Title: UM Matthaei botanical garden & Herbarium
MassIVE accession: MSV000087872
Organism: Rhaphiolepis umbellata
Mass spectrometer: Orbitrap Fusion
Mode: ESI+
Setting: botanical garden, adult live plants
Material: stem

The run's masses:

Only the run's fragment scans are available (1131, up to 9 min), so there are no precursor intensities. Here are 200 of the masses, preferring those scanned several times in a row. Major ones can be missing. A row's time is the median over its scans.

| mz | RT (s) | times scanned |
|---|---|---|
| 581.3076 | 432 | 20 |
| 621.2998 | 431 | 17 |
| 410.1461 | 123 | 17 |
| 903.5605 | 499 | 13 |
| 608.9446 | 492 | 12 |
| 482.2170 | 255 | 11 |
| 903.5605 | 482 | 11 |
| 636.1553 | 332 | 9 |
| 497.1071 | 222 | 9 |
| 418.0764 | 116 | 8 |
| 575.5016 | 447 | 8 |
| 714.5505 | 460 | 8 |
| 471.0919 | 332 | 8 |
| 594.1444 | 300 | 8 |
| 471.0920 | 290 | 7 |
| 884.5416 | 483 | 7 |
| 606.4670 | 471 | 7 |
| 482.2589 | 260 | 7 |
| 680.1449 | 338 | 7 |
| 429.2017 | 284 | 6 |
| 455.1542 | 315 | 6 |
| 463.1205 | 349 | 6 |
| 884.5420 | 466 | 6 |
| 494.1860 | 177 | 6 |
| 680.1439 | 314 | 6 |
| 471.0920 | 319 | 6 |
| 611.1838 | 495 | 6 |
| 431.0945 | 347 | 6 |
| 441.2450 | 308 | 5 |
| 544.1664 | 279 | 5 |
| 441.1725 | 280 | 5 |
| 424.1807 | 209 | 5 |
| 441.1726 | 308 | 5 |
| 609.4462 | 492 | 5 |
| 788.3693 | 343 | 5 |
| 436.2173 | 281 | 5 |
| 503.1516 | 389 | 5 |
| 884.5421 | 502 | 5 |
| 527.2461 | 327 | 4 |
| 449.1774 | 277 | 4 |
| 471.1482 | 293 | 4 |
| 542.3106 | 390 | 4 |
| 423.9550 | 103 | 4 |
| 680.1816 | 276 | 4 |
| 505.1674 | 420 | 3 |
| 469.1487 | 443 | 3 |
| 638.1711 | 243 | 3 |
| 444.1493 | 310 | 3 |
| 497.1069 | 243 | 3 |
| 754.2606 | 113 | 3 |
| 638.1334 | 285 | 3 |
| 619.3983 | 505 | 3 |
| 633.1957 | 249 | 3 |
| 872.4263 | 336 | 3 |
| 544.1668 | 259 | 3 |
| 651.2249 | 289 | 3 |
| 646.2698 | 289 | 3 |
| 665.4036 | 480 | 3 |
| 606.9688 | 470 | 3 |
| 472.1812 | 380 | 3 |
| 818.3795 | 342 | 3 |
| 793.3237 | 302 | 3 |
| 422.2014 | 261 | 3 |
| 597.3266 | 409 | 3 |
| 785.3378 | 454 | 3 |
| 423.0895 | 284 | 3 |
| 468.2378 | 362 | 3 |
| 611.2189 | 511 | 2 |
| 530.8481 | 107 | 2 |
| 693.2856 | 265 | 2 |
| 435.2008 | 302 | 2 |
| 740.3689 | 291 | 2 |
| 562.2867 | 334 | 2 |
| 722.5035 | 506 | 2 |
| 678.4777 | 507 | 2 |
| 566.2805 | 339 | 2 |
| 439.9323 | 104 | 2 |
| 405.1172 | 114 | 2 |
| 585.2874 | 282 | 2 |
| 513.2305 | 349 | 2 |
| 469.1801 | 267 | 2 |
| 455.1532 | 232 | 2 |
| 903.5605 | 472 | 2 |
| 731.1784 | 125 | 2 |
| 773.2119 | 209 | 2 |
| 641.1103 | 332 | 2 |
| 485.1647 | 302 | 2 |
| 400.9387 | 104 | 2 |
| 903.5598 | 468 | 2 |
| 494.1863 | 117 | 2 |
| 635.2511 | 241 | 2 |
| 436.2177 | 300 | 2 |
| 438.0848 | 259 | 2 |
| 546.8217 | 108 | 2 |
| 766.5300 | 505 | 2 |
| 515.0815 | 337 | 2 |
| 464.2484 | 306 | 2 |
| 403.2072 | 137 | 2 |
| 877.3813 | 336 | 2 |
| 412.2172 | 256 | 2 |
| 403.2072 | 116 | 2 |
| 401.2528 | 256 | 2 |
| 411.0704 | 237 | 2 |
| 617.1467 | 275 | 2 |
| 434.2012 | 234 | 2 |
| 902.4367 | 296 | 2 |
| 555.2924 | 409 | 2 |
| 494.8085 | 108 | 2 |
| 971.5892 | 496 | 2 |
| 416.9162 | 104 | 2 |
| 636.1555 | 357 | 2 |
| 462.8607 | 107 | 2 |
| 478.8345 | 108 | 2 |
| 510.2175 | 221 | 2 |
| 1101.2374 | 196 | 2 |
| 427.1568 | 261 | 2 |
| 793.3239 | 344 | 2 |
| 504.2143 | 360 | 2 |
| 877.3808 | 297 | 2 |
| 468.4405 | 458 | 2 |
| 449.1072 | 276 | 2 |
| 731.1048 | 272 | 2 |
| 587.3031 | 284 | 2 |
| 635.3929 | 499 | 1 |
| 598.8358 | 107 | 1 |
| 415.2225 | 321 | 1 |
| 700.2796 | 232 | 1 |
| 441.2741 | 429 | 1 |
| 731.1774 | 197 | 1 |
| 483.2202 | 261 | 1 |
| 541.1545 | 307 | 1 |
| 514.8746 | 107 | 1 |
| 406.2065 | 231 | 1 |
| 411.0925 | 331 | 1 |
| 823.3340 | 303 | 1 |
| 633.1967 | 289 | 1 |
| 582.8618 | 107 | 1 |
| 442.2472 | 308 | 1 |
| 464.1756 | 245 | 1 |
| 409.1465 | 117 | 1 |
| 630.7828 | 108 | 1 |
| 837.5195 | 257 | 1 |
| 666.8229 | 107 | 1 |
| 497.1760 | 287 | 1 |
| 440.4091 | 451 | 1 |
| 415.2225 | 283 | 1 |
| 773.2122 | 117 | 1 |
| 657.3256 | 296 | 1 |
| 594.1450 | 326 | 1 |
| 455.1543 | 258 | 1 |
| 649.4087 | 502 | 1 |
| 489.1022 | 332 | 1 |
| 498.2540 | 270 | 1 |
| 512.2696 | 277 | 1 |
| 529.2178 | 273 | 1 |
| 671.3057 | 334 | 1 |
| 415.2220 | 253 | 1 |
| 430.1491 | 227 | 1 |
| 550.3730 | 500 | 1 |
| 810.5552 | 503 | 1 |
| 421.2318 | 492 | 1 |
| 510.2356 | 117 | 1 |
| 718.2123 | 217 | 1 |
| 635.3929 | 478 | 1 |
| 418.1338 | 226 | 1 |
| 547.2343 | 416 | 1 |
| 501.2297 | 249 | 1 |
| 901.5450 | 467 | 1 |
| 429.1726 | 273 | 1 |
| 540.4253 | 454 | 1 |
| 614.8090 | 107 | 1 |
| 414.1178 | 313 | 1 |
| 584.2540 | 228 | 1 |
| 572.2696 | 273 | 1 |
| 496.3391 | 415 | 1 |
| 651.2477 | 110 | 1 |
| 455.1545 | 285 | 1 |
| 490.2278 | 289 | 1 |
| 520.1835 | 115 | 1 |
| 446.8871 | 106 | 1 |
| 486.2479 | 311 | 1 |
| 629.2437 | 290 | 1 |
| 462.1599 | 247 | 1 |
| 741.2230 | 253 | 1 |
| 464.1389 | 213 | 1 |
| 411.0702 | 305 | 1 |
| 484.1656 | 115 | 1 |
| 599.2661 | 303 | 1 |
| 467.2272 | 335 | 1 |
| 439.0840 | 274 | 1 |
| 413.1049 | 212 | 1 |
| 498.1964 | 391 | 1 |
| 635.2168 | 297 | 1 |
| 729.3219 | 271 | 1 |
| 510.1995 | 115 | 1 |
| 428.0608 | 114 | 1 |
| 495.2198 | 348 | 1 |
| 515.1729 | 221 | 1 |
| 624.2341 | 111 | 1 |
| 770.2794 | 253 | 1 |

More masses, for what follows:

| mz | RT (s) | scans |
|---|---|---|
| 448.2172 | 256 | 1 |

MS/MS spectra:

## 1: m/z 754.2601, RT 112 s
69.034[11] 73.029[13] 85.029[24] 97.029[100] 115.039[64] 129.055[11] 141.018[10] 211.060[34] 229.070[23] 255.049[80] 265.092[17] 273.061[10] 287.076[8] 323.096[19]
[M+NH4]+ of C27H44O23; a weak lead is COC1C(C(=O)O)OC(OC2C(OC3COC(OC4COC(O)C(O)C4O)C(O)C3O)OCC(OC3OCC(O)C(O)C3O)C2O)C(O)C1O or something close to it. Likely class: Organooxygen compounds.
Structure candidates for C27H44O23 [M+NH4]+, most likely first: COC1C(C(=O)O)OC(OC2C(OC3COC(OC4COC(O)C(O)C4O)C(O)C3O)OCC(OC3OCC(O)C(O)C3O)C2O)C(O)C1O (0.17); COC1C(C(=O)O)OC(O)C(OC2OCC(OC3OCC(OC4OCC(OC5OCC(O)C(O)C5O)C(O)C4O)C(O)C3O)C(O)C2O)C1O (0.03); COC1C(C(=O)O)OC(OC2C(OC3COC(OC4COC(OC5COC(O)C(O)C5O)C(O)C4O)C(O)C3O)OCC(O)C2O)C(O)C1O (0.03); something else (0.77)
Peaks: m/z 323.096 C12H19O10+; m/z 287.076 C12H15O8+; m/z 273.061 C11H13O8+; m/z 265.092 C10H17O8+; m/z 255.049 C11H11O7+; m/z 229.070 C10H13O6+; m/z 211.060 C10H11O5+; m/z 141.018 C6H5O4+; m/z 129.055 C6H9O3+; m/z 115.039 C5H7O3+; m/z 97.029 C5H5O2+; m/z 85.029 C4H5O2+; m/z 73.029 C3H5O2+; m/z 69.034 C4H5O+

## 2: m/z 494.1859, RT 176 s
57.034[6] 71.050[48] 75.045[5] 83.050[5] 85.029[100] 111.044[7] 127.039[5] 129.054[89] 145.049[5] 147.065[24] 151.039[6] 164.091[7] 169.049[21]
[M+NH4]+ of C20H28O13; a weak lead is COc1cc(C(=O)O)ccc1OC1OC(CO)C(O)C(O)C1OC1OC(C)C(O)C(O)C1O or something close to it. Likely class: Tannins.
Peaks: m/z 169.049 C8H9O4+; m/z 164.091 C6H14NO4+; m/z 151.039 C8H7O3+; m/z 147.065 C6H11O4+; m/z 145.049 C6H9O4+; m/z 129.054 C6H9O3+; m/z 127.039 C6H7O3+; m/z 111.044 C6H7O2+; m/z 85.029 C4H5O2+; m/z 83.050 C5H7O+; m/z 75.045 C3H7O2+; m/z 71.050 C4H7O+; m/z 57.034 C3H5O+

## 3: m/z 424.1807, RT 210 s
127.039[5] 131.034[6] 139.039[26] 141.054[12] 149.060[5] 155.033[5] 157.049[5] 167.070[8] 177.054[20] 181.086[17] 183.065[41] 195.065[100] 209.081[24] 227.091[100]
Neutral formula C17H26O11 ([M+NH4]+); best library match Morroniside, SMILES COC(=O)C1=COC(OC2OC(CO)C(O)C(O)C2O)C2C(C)OC(O)CC12. Stereochemistry is not determined.
Peaks: m/z 227.091 C11H15O5+; m/z 209.081 C11H13O4+; m/z 195.065 C10H11O4+; m/z 183.065 C9H11O4+; m/z 181.086 C10H13O3+; m/z 177.054 C10H9O3+; m/z 167.070 C9H11O3+; m/z 157.049 C7H9O4+; m/z 149.060 C9H9O2+; m/z 141.054 C7H9O3+; m/z 139.039 C7H7O3+; m/z 131.034 C5H7O4+; m/z 127.039 C6H7O3+

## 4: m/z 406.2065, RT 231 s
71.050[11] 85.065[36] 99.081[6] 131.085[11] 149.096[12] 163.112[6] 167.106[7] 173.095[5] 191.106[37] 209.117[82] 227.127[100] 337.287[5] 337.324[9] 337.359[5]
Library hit: 12:4+3O fatty acyl hexoside; C18H28O9; [M+NH4]+; C(O)C1OC(OCCC=CCC2C(=O)CCC2CC(=O)O)C(O)C(O)C1O. Regioisomers cannot be ruled out by MS2.
Peaks: m/z 227.127 C12H19O4+; m/z 209.117 C12H17O3+; m/z 191.106 C12H15O2+; m/z 167.106 C10H15O2+; m/z 163.112 C11H15O+; m/z 149.096 C10H13O+; m/z 131.085 C10H11+; m/z 99.081 C6H11O+; m/z 85.065 C5H9O+; m/z 71.050 C4H7O+

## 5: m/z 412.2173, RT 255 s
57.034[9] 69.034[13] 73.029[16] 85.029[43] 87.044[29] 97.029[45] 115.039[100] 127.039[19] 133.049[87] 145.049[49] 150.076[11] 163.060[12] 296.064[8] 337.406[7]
[M+NH4]+ of C17H30O10; a weak lead is CC(C)=CCCOC1OC(COC2OCC(O)(CO)C2O)C(O)C(O)C1O or something close to it. Likely class: Fatty Acyls.
Peaks: m/z 163.060 C6H11O5+; m/z 150.076 C5H12NO4+; m/z 145.049 C6H9O4+; m/z 133.049 C5H9O4+; m/z 127.039 C6H7O3+; m/z 115.039 C5H7O3+; m/z 97.029 C5H5O2+; m/z 87.044 C4H7O2+; m/z 85.029 C4H5O2+; m/z 73.029 C3H5O2+; m/z 69.034 C4H5O+; m/z 57.034 C3H5O+

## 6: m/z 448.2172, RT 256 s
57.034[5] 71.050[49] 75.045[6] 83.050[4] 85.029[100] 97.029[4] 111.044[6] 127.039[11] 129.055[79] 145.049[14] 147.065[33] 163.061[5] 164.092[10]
[M+NH4]+ of C20H30O10; a weak lead is CC1OC(OC2C(O)C(CO)OC(OCCc3ccccc3)C2O)C(O)C(O)C1O or something close to it. Likely class: Organooxygen compounds.
Peaks: m/z 164.092 C6H14NO4+; m/z 163.061 C6H11O5+; m/z 147.065 C6H11O4+; m/z 145.049 C6H9O4+; m/z 129.055 C6H9O3+; m/z 127.039 C6H7O3+; m/z 111.044 C6H7O2+; m/z 97.029 C5H5O2+; m/z 85.029 C4H5O2+; m/z 83.050 C5H7O+; m/z 75.045 C3H7O2+; m/z 71.050 C4H7O+

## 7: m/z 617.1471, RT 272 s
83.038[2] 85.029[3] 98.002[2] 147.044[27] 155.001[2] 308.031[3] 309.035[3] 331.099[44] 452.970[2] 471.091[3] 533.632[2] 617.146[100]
[M+Na]+ of C27H30O15; probably kaempferol-3-O-rutinoside, CC1OC(OCC2OC(Oc3c(-c4ccc(O)cc4)oc4cc(O)cc(O)c4c3=O)C(O)C(O)C2O)C(O)C(O)C1O or a near isomer. Likely class: Flavonoids.
Structure candidates for C27H30O15 [M+Na]+, most likely first: kaempferol-3-O-rutinoside, CC1OC(OCC2OC(Oc3c(-c4ccc(O)cc4)oc4cc(O)cc(O)c4c3=O)C(O)C(O)C2O)C(O)C(O)C1O (0.47); Kaempferol-7-O-neohesperidoside, CC1OC(OC2C(Oc3c(-c4ccc(O)cc4)oc4cc(O)cc(O)c4c3=O)OC(CO)C(O)C2O)C(O)C(O)C1O (0.08); kaempfenol-3-rham(4)-gluc, CC1OC(OC2C(CO)OC(Oc3c(-c4ccc(O)cc4)oc4cc(O)cc(O)c4c3=O)C(O)C2O)C(O)C(O)C1O (0.04); something else (0.41)
Peaks: m/z 617.146 C27H30NaO15+ precursor; m/z 471.091 C23H19O11+; m/z 331.099 C12H20NaO9+; m/z 147.044 C9H7O2+; m/z 85.029 C4H5O2+

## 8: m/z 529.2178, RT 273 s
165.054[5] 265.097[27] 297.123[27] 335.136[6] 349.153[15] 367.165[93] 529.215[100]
[M+H]+ of C27H32N2O9; a weak lead is 3,4-dehydro-strictosidine, C=CC1C(OC2OC(CO)C(O)C(O)C2O)OC=C(C(=O)OC)C1CC1=NCCc2c1[nH]c1ccccc21 or something close to it.
Structure candidates for C27H32N2O9 [M+H]+, most likely first: 3,4-dehydro-strictosidine, C=CC1C(OC2OC(CO)C(O)C(O)C2O)OC=C(C(=O)OC)C1CC1=NCCc2c1[nH]c1ccccc21 (0.40); C=CC1C(O)OC=C(C(=O)OC)C1CC1=NCCc2c1n(C1OC(CO)C(O)C(O)C1O)c1ccccc21 (in silico) (0.03); something else (0.57)
Peaks: m/z 529.215 C27H33N2O9+ precursor; m/z 367.165 C21H23N2O4+; m/z 297.123 C17H17N2O3+; m/z 265.097 C16H13N2O2+; m/z 165.054 C9H9O3+

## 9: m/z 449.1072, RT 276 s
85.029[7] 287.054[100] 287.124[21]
Putatively Kaempferol-3-O-glucoside (C21H20O11, [M+H]+): O=c1c(OC2OC(CO)C(O)C(O)C2O)c(-c2ccc(O)cc2)oc2cc(O)cc(O)c12 The isomer Kaempferol-4'-glucoside (O=c1c(O)c(-c2ccc(OC3OC(CO)C(O)C(O)C3O)cc2)oc2cc(O)cc(O)c12) fits about as well.
Peaks: m/z 287.054 C15H11O6+; m/z 85.029 C4H5O2+

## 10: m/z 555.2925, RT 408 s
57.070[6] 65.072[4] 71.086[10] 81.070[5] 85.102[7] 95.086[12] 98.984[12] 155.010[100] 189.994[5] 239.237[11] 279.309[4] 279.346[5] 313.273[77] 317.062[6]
Likely the lipid LPI 16:0 (C25H49O12P, [M+H-H2O]+).
Peaks: m/z 317.062 C9H18O10P+; m/z 313.273 C19H37O3+; m/z 239.237 C16H31O+; m/z 155.010 C3H8O5P+; m/z 98.984 H4O4P+; m/z 95.086 C7H11+; m/z 85.102 C6H13+; m/z 81.070 C6H9+; m/z 71.086 C5H11+; m/z 57.070 C4H9+

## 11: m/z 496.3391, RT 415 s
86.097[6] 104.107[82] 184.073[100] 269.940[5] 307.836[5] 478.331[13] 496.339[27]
Level 3: LPC 16:0 | C24H50NO7P | [M+H]+.
Peaks: m/z 496.339 C24H51NO7P+ precursor; m/z 184.073 C5H15NO4P+; m/z 104.107 C5H14NO+; m/z 86.097 C5H12N+

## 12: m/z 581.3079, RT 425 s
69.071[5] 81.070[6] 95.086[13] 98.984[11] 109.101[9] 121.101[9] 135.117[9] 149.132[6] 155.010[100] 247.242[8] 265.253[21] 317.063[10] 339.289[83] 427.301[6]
A weak lead: LPI 18:1, C27H51O12P, [M+H-H2O]+.
Peaks: m/z 339.289 C21H39O3+; m/z 317.063 C9H18O10P+; m/z 265.253 C18H33O+; m/z 247.242 C18H31+; m/z 155.010 C3H8O5P+; m/z 149.132 C11H17+; m/z 135.117 C10H15+; m/z 121.101 C9H13+; m/z 109.101 C8H13+; m/z 98.984 H4O4P+; m/z 95.086 C7H11+; m/z 81.070 C6H9+; m/z 69.071 C5H9+

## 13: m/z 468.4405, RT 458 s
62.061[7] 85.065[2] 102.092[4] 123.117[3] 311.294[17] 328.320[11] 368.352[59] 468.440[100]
[M+H]+ of C29H57NO3; probably CCCCCCCCCCCCCCCCCC(=O)OCCN1C(C)(C)CC(O)CC1(C)C or a near isomer. Likely class: Fatty Acyls.
Peaks: m/z 468.440 C29H58NO3+ precursor; m/z 368.352 C23H46NO2+; m/z 328.320 C20H42NO2+; m/z 311.294 C20H39O2+; m/z 123.117 C9H15+; m/z 102.092 C5H12NO+; m/z 85.065 C5H9O+; m/z 62.061 C2H8NO+

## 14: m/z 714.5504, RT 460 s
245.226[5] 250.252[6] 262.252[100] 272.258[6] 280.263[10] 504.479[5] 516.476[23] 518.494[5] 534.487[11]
A weak lead: HexCer 34:2;O3, C40H75NO9, [M+H]+.
Peaks: m/z 534.487 C34H64NO3+; m/z 516.476 C34H62NO2+; m/z 280.263 C18H34NO+; m/z 272.258 C16H34NO2+; m/z 262.252 C18H32N+; m/z 250.252 C17H32N+; m/z 245.226 C18H29+

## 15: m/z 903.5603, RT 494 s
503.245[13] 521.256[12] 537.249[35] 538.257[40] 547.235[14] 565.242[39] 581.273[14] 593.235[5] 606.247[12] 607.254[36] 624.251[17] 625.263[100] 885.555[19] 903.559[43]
[M+H]+ of C55H74N4O7; a weak lead is C=Cc1c(C)c2cc3nc(c4c5nc(cc6[nH]c(cc1[nH]2)c(C)c6CC)C(C)=C5C(=O)OC4(O)C(=O)OC)C(CCC(=O)OCC=C(C)CCCC(C)CCCC(C)CCCC(C)C)C3C or something close to it.
Peaks: m/z 903.559 C55H75N4O7+ precursor; m/z 625.263 C35H37N4O7+; m/z 607.254 C35H35N4O6+; m/z 565.242 C33H33N4O5+; m/z 547.235 C35H33NO5+•; m/z 537.249 C32H33N4O4+; m/z 521.256 C34H35NO4+•

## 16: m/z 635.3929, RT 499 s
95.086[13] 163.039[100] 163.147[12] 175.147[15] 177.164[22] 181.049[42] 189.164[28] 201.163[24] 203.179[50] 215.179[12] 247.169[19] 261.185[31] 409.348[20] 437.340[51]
[M+H]+ of C39H54O7; a weak lead is CC1(C)CCC2(C(=O)O)CCC3(C)C(=CCC4C5(C)CC(O)C(OC(=O)C=Cc6ccc(O)c(O)c6)C(C)(C)C5CCC43C)C2C1 or something close to it.
Peaks: m/z 437.340 C30H45O2+; m/z 261.185 C17H25O2+; m/z 247.169 C16H23O2+; m/z 215.179 C16H23+; m/z 203.179 C15H23+; m/z 201.163 C15H21+; m/z 189.164 C14H21+; m/z 181.049 C9H9O4+; m/z 177.164 C13H21+; m/z 175.147 C13H19+; m/z 163.147 C12H19+; m/z 163.039 C9H7O3+; m/z 95.086 C7H11+

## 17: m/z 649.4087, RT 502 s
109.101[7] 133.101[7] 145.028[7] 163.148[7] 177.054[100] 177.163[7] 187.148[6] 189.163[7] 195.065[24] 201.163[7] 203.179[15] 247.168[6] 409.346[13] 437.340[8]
[M+H]+ of C40H56O7; a weak lead is Eucalyptolic acid, COc1cc(C=CC(=O)OC2C(O)CC3(C)C(CCC4(C)C3CC=C3C5CC(C)(C)CCC5(C(=O)O)CCC34C)C2(C)C)ccc1O or something close to it. Likely class: Prenol lipids.
Peaks: m/z 437.340 C30H45O2+; m/z 409.346 C29H45O+; m/z 247.168 C16H23O2+; m/z 203.179 C15H23+; m/z 201.163 C15H21+; m/z 195.065 C10H11O4+; m/z 189.163 C14H21+; m/z 187.148 C14H19+; m/z 177.163 C13H21+; m/z 177.054 C10H9O3+; m/z 163.148 C12H19+; m/z 145.028 C9H5O2+; m/z 133.101 C10H13+; m/z 109.101 C8H13+

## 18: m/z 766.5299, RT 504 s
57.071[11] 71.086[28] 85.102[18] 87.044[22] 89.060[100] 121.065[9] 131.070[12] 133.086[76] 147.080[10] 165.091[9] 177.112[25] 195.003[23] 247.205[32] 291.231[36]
[M+NH4]+ of C39H72O13; a weak lead is CCCCCCCCCc1ccc(OCCOCCOCCOCCOCCOCCOCCOCCOCCOCCOCCOCCO)cc1 or something close to it.
Structure candidates for C39H72O13 [M+NH4]+, most likely first: CCCCCCCCCc1ccc(OCCOCCOCCOCCOCCOCCOCCOCCOCCOCCOCCOCCO)cc1 (0.33); CCCCCCC(C)(C)c1ccc(OCCOCCOCCOCCOCCOCCOCCOCCOCCOCCOCCOCCO)cc1 (0.04); something else (0.63)
Peaks: m/z 291.231 C19H31O2+; m/z 247.205 C17H27O+; m/z 177.112 C8H17O4+; m/z 165.091 C10H13O2+; m/z 147.080 C10H11O+; m/z 133.086 C6H13O3+; m/z 131.070 C6H11O3+; m/z 121.065 C8H9O+; m/z 89.060 C4H9O2+; m/z 87.044 C4H7O2+; m/z 85.102 C6H13+; m/z 71.086 C5H11+; m/z 57.071 C4H9+

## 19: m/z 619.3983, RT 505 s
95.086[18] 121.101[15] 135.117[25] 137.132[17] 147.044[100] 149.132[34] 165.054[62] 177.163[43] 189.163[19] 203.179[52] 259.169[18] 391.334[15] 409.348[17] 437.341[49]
[M+H]+ of C39H54O6; a weak lead is 3-O-cis-Coumaroylmaslinic acid, CC1(C)CCC2(C(=O)O)CCC3(C)C(=CCC4C5(C)CC(O)C(OC(=O)C=Cc6ccc(O)cc6)C(C)(C)C5CCC43C)C2C1 or something close to it. Likely class: Prenol lipids.
Structure candidates for C39H54O6 [M+H]+, most likely first: 3-O-cis-Coumaroylmaslinic acid, CC1(C)CCC2(C(=O)O)CCC3(C)C(=CCC4C5(C)CC(O)C(OC(=O)C=Cc6ccc(O)cc6)C(C)(C)C5CCC43C)C2C1 (0.17); CC1CCC2(C(=O)O)CCC3(C)C(=CCC4C5(C)CC(O)C(OC(=O)C=Cc6ccc(O)cc6)C(C)(C)C5CCC43C)C2C1C (0.09); something else (0.74)
Peaks: m/z 437.341 C30H45O2+; m/z 259.169 C17H23O2+; m/z 203.179 C15H23+; m/z 189.163 C14H21+; m/z 177.163 C13H21+; m/z 165.054 C9H9O3+; m/z 149.132 C11H17+; m/z 147.044 C9H7O2+; m/z 137.132 C10H17+; m/z 135.117 C10H15+; m/z 121.101 C9H13+; m/z 95.086 C7H11+

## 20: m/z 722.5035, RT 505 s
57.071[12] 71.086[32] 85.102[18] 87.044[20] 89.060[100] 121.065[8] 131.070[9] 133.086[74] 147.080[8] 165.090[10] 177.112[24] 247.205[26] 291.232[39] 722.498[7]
[M+NH4]+ of C37H68O12; a weak lead is CCCCCCCCCc1ccc(OCCOCCOCCOCCOCCOCCOCCOCCOCCOCCOCCO)cc1 or something close to it. Likely class: Phenol ethers.
Structure candidates for C37H68O12 [M+NH4]+, most likely first: CCCCCCCCCc1ccc(OCCOCCOCCOCCOCCOCCOCCOCCOCCOCCOCCO)cc1 (0.37); CCCCCCC(C)(C)c1ccc(OCCOCCOCCOCCOCCOCCOCCOCCOCCOCCOCCO)cc1 (0.11); CCC(C)CCC(CC)c1ccc(OCCOCCOCCOCCOCCOCCOCCOCCOCCOCCOCCO)cc1 (0.06); something else (0.46)
Peaks: m/z 722.498 C37H72NO12+ precursor; m/z 291.232 C19H31O2+; m/z 247.205 C17H27O+; m/z 177.112 C8H17O4+; m/z 165.090 C10H13O2+; m/z 147.080 C10H11O+; m/z 133.086 C6H13O3+; m/z 131.070 C6H11O3+; m/z 121.065 C8H9O+; m/z 89.060 C4H9O2+; m/z 87.044 C4H7O2+; m/z 85.102 C6H13+; m/z 71.086 C5H11+; m/z 57.071 C4H9+

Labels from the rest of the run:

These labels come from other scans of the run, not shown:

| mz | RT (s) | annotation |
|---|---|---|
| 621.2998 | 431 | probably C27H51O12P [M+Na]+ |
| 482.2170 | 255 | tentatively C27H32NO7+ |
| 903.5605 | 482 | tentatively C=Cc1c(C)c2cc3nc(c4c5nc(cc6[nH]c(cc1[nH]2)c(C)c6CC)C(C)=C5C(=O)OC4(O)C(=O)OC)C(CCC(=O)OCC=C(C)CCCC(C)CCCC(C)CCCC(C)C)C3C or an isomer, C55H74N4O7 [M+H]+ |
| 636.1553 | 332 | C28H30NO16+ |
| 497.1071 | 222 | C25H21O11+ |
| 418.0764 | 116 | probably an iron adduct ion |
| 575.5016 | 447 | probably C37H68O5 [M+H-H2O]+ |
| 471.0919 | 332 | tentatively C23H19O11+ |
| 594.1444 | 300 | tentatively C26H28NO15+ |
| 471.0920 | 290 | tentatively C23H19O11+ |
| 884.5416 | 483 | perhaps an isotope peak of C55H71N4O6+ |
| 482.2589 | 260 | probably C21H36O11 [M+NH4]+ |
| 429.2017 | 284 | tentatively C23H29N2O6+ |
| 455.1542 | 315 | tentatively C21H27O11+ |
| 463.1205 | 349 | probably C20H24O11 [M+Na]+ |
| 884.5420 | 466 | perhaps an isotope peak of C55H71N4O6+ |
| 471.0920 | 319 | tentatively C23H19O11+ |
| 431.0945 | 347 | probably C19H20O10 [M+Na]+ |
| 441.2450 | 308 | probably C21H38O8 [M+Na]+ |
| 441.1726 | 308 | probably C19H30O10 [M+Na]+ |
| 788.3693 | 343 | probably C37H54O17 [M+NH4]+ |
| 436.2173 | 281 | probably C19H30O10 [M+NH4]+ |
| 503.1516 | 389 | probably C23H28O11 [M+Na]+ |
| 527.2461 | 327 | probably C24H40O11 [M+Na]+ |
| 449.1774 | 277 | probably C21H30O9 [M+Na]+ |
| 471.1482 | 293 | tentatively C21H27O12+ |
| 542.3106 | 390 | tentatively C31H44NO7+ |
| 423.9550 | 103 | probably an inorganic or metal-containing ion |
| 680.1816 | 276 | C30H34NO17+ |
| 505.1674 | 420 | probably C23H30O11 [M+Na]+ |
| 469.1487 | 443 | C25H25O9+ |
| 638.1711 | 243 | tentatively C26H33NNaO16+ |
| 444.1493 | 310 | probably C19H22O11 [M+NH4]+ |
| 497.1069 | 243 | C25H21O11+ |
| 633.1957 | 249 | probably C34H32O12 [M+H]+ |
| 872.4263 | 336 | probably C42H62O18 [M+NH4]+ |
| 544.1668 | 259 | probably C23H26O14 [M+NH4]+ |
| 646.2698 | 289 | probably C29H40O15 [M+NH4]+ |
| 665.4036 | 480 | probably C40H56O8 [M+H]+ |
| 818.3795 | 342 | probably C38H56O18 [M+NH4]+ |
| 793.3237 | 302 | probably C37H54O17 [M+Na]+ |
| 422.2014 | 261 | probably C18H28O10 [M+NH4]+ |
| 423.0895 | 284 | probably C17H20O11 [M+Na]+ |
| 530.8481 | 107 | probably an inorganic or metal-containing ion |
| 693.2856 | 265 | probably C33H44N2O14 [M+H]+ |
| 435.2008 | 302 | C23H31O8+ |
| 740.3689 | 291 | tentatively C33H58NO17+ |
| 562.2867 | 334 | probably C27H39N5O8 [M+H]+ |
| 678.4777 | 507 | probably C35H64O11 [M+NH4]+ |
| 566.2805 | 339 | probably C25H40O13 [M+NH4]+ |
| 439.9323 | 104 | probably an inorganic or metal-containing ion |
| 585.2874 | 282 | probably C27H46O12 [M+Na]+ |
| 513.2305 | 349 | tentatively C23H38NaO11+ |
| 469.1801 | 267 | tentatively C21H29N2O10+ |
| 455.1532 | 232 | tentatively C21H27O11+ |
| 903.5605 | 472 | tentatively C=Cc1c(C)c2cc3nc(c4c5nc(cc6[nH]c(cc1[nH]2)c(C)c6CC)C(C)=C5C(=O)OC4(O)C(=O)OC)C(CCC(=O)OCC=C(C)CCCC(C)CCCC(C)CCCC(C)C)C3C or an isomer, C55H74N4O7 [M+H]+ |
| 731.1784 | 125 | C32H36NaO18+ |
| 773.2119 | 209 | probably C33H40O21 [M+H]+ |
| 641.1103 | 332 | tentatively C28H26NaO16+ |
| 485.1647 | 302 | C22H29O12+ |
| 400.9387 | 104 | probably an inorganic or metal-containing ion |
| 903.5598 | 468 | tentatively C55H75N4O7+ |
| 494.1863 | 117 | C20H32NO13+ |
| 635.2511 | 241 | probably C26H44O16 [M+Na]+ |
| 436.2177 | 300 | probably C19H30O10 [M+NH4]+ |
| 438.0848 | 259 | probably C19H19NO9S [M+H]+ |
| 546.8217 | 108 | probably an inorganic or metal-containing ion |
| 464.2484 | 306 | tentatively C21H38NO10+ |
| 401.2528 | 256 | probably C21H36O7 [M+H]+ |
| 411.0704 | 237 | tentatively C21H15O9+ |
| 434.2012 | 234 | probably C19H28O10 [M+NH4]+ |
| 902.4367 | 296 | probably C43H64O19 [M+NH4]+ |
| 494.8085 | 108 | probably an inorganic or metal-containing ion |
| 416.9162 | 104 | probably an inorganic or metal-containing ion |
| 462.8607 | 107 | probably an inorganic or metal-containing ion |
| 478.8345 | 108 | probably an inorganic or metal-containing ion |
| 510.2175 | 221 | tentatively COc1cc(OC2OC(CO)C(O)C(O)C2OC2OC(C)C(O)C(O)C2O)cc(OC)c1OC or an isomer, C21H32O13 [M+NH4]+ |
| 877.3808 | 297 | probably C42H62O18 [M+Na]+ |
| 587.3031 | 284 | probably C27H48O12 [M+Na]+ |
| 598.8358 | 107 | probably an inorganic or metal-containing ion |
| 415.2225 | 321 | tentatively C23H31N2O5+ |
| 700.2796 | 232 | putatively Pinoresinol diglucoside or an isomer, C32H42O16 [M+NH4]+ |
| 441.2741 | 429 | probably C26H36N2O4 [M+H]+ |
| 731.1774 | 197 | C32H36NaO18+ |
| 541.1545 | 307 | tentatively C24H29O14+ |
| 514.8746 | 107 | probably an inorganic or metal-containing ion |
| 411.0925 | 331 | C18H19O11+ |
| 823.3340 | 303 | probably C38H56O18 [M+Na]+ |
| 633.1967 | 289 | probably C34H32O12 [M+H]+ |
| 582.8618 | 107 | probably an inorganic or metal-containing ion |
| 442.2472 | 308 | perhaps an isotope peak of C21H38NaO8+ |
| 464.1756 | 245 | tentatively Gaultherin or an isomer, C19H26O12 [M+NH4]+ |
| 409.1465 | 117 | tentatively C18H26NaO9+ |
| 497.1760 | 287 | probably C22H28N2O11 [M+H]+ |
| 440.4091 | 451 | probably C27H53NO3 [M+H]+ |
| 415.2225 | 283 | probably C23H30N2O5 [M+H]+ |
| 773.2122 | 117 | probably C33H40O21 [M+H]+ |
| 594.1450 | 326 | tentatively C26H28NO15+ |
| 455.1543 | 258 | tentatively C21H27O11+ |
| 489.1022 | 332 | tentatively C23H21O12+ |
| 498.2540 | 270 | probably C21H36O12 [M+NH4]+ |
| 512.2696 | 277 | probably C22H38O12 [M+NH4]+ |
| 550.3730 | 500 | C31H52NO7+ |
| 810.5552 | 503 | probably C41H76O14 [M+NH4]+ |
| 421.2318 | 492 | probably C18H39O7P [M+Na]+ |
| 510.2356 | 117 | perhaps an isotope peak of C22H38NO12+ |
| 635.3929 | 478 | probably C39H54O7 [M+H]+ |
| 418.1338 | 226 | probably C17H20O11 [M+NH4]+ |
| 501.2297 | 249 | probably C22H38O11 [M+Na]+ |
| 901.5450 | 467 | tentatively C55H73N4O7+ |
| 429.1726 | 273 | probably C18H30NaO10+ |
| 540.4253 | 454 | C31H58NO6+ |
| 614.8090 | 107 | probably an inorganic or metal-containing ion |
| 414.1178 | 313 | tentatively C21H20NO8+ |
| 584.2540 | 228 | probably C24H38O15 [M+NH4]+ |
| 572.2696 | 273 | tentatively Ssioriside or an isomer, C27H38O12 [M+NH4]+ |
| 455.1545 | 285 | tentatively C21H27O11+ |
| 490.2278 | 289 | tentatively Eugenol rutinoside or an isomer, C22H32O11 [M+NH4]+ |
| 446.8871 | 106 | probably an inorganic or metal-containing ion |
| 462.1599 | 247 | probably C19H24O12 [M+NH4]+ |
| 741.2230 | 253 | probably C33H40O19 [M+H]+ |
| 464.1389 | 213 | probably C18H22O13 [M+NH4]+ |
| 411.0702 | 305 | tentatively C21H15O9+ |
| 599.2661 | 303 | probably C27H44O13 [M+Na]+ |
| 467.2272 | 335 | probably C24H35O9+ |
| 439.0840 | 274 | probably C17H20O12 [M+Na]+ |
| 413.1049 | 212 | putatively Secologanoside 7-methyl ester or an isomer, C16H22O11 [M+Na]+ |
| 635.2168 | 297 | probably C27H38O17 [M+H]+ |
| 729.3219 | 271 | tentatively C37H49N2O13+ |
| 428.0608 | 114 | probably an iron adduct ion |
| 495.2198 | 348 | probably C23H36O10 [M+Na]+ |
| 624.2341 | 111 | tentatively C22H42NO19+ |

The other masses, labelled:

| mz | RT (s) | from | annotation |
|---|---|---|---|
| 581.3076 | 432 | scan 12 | tentatively LPI 18:1, C27H51O12P [M+H-H2O]+ |
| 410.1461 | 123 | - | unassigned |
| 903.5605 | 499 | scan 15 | tentatively C=Cc1c(C)c2cc3nc(c4c5nc(cc6[nH]c(cc1[nH]2)c(C)c6CC)C(C)=C5C(=O)OC4(O)C(=O)OC)C(CCC(=O)OCC=C(C)CCCC(C)CCCC(C)CCCC(C)C)C3C or an isomer, C55H74N4O7 [M+H]+ |
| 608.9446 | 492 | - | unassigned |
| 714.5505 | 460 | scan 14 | tentatively HexCer 34:2;O3, C40H75NO9 [M+H]+ |
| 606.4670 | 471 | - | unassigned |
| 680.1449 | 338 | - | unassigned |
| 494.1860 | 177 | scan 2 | tentatively COc1cc(C(=O)O)ccc1OC1OC(CO)C(O)C(O)C1OC1OC(C)C(O)C(O)C1O or an isomer, C20H28O13 [M+NH4]+ |
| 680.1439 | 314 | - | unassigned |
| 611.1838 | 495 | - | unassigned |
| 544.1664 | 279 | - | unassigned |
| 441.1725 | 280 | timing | probably [M+Na]+ of the molecule that gives 436.2173 (C19H30O10) |
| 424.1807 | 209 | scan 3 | putatively Morroniside or an isomer, C17H26O11 [M+NH4]+ |
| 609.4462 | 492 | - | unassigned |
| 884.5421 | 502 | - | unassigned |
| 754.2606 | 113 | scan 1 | tentatively COC1C(C(=O)O)OC(OC2C(OC3COC(OC4COC(O)C(O)C4O)C(O)C3O)OCC(OC3OCC(O)C(O)C3O)C2O)C(O)C1O or an isomer, C27H44O23 [M+NH4]+ |
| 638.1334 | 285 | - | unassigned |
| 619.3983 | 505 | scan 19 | tentatively 3-O-cis-Coumaroylmaslinic acid or an isomer, C39H54O6 [M+H]+ |
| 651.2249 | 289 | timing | probably [M+Na]+ of the molecule that gives 646.2698 (C29H40O15) |
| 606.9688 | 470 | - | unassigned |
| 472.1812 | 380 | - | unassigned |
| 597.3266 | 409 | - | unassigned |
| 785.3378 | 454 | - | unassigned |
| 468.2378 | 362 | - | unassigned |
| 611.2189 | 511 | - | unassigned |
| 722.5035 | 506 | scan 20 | tentatively CCCCCCCCCc1ccc(OCCOCCOCCOCCOCCOCCOCCOCCOCCOCCOCCO)cc1 or an isomer, C37H68O12 [M+NH4]+, usually a lab contaminant |
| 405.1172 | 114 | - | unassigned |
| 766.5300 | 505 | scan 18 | tentatively CCCCCCCCCc1ccc(OCCOCCOCCOCCOCCOCCOCCOCCOCCOCCOCCOCCO)cc1 or an isomer, C39H72O13 [M+NH4]+, usually a lab contaminant |
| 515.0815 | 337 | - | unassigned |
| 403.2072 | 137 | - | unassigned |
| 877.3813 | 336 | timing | probably [M+Na]+ of the molecule that gives 872.4263 (C42H62O18) |
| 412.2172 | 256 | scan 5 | tentatively CC(C)=CCCOC1OC(COC2OCC(O)(CO)C2O)C(O)C(O)C1O or an isomer, C17H30O10 [M+NH4]+ |
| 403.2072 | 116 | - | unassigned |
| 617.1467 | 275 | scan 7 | likely kaempferol-3-O-rutinoside or an isomer, C27H30O15 [M+Na]+ |
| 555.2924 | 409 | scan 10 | likely LPI 16:0, C25H49O12P [M+H-H2O]+ |
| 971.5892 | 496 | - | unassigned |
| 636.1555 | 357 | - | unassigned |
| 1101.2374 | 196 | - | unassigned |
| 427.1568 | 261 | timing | probably [M+Na]+ of the molecule that gives 422.2014 (C18H28O10) |
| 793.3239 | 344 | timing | probably [M+Na]+ of the molecule that gives 788.3693 (C37H54O17) |
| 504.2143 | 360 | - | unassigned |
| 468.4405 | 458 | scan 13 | likely CCCCCCCCCCCCCCCCCC(=O)OCCN1C(C)(C)CC(O)CC1(C)C or an isomer, C29H57NO3 [M+H]+, usually a lab contaminant |
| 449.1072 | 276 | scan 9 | putatively Kaempferol-3-O-glucoside or an isomer, C21H20O11 [M+H]+ |
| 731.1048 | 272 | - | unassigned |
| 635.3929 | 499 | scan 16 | tentatively CC1(C)CCC2(C(=O)O)CCC3(C)C(=CCC4C5(C)CC(O)C(OC(=O)C=Cc6ccc(O)c(O)c6)C(C)(C)C5CCC43C)C2C1 or an isomer, C39H54O7 [M+H]+ |
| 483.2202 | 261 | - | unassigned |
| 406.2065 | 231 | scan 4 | putatively 12:4+3O fatty acyl hexoside or an isomer, C18H28O9 [M+NH4]+ |
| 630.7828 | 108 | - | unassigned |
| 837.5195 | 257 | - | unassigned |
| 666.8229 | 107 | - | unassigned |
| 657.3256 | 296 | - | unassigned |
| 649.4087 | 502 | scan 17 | tentatively Eucalyptolic acid or an isomer, C40H56O7 [M+H]+ |
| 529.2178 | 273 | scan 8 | tentatively 3,4-dehydro-strictosidine or an isomer, C27H32N2O9 [M+H]+ |
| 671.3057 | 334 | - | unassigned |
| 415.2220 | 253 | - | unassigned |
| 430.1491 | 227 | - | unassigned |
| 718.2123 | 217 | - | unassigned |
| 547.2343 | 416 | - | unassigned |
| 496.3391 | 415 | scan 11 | LPC 16:0, C24H50NO7P [M+H]+ |
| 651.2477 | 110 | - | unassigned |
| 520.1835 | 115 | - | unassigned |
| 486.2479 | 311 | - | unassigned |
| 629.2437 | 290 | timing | probably [M+H]+ of the molecule that gives 646.2698 (C29H40O15) |
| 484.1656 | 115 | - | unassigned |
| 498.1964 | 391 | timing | probably [M+NH4]+ of the molecule that gives 503.1516 (C23H28O11) |
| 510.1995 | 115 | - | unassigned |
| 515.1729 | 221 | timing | probably [M+Na]+ of the molecule that gives 510.2175 (C21H32O13) |
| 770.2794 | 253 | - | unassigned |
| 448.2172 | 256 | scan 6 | tentatively CC1OC(OC2C(O)C(CO)OC(OCCc3ccccc3)C2O)C(O)C(O)C1O or an isomer, C20H30O10 [M+NH4]+ |

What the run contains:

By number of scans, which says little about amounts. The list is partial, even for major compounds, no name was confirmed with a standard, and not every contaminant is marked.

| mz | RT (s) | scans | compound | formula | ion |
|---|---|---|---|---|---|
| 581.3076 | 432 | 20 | tentatively LPI 18:1 | C27H51O12P | [M+H-H2O]+ |
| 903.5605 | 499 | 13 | tentatively C=Cc1c(C)c2cc3nc(c4c5nc(cc6[nH]c(cc1[nH]2)c(C)c6CC)C(C)=C5C(=O)OC4(O)C(=O)OC)C(CCC(=O)OCC=C(C)CCCC(C)CCCC(C)CCCC(C)C)C3C or an isomer | C55H74N4O7 | [M+H]+ |
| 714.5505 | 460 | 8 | tentatively HexCer 34:2;O3 | C40H75NO9 | [M+H]+ |
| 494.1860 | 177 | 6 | tentatively COc1cc(C(=O)O)ccc1OC1OC(CO)C(O)C(O)C1OC1OC(C)C(O)C(O)C1O or an isomer | C20H28O13 | [M+NH4]+ |
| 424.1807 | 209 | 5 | putatively Morroniside or an isomer | C17H26O11 | [M+NH4]+ |
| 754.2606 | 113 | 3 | tentatively COC1C(C(=O)O)OC(OC2C(OC3COC(OC4COC(O)C(O)C4O)C(O)C3O)OCC(OC3OCC(O)C(O)C3O)C2O)C(O)C1O or an isomer | C27H44O23 | [M+NH4]+ |
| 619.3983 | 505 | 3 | tentatively 3-O-cis-Coumaroylmaslinic acid or an isomer | C39H54O6 | [M+H]+ |
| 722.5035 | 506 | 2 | tentatively CCCCCCCCCc1ccc(OCCOCCOCCOCCOCCOCCOCCOCCOCCOCCOCCO)cc1 or an isomer, usually a lab contaminant | C37H68O12 | [M+NH4]+ |
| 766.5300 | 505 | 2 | tentatively CCCCCCCCCc1ccc(OCCOCCOCCOCCOCCOCCOCCOCCOCCOCCOCCOCCO)cc1 or an isomer, usually a lab contaminant | C39H72O13 | [M+NH4]+ |
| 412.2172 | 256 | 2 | tentatively CC(C)=CCCOC1OC(COC2OCC(O)(CO)C2O)C(O)C(O)C1O or an isomer | C17H30O10 | [M+NH4]+ |
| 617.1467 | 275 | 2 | likely kaempferol-3-O-rutinoside or an isomer | C27H30O15 | [M+Na]+ |
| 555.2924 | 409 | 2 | likely LPI 16:0 | C25H49O12P | [M+H-H2O]+ |
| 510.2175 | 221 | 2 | tentatively COc1cc(OC2OC(CO)C(O)C(O)C2OC2OC(C)C(O)C(O)C2O)cc(OC)c1OC or an isomer | C21H32O13 | [M+NH4]+ |
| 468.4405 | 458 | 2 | likely CCCCCCCCCCCCCCCCCC(=O)OCCN1C(C)(C)CC(O)CC1(C)C or an isomer, usually a lab contaminant | C29H57NO3 | [M+H]+ |
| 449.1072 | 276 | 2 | putatively Kaempferol-3-O-glucoside or an isomer | C21H20O11 | [M+H]+ |
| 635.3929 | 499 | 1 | tentatively CC1(C)CCC2(C(=O)O)CCC3(C)C(=CCC4C5(C)CC(O)C(OC(=O)C=Cc6ccc(O)c(O)c6)C(C)(C)C5CCC43C)C2C1 or an isomer | C39H54O7 | [M+H]+ |
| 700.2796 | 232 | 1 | putatively Pinoresinol diglucoside or an isomer | C32H42O16 | [M+NH4]+ |
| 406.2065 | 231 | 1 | putatively 12:4+3O fatty acyl hexoside or an isomer | C18H28O9 | [M+NH4]+ |
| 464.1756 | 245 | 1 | tentatively Gaultherin or an isomer | C19H26O12 | [M+NH4]+ |
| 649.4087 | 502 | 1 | tentatively Eucalyptolic acid or an isomer | C40H56O7 | [M+H]+ |
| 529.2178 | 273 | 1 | tentatively 3,4-dehydro-strictosidine or an isomer | C27H32N2O9 | [M+H]+ |
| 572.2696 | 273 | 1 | tentatively Ssioriside or an isomer | C27H38O12 | [M+NH4]+ |
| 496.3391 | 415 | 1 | LPC 16:0 | C24H50NO7P | [M+H]+ |
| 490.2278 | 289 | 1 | tentatively Eugenol rutinoside or an isomer | C22H32O11 | [M+NH4]+ |
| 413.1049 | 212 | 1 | putatively Secologanoside 7-methyl ester or an isomer | C16H22O11 | [M+Na]+ |
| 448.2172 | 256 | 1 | tentatively CC1OC(OC2C(O)C(CO)OC(OCCc3ccccc3)C2O)C(O)C(O)C1O or an isomer | C20H30O10 | [M+NH4]+ |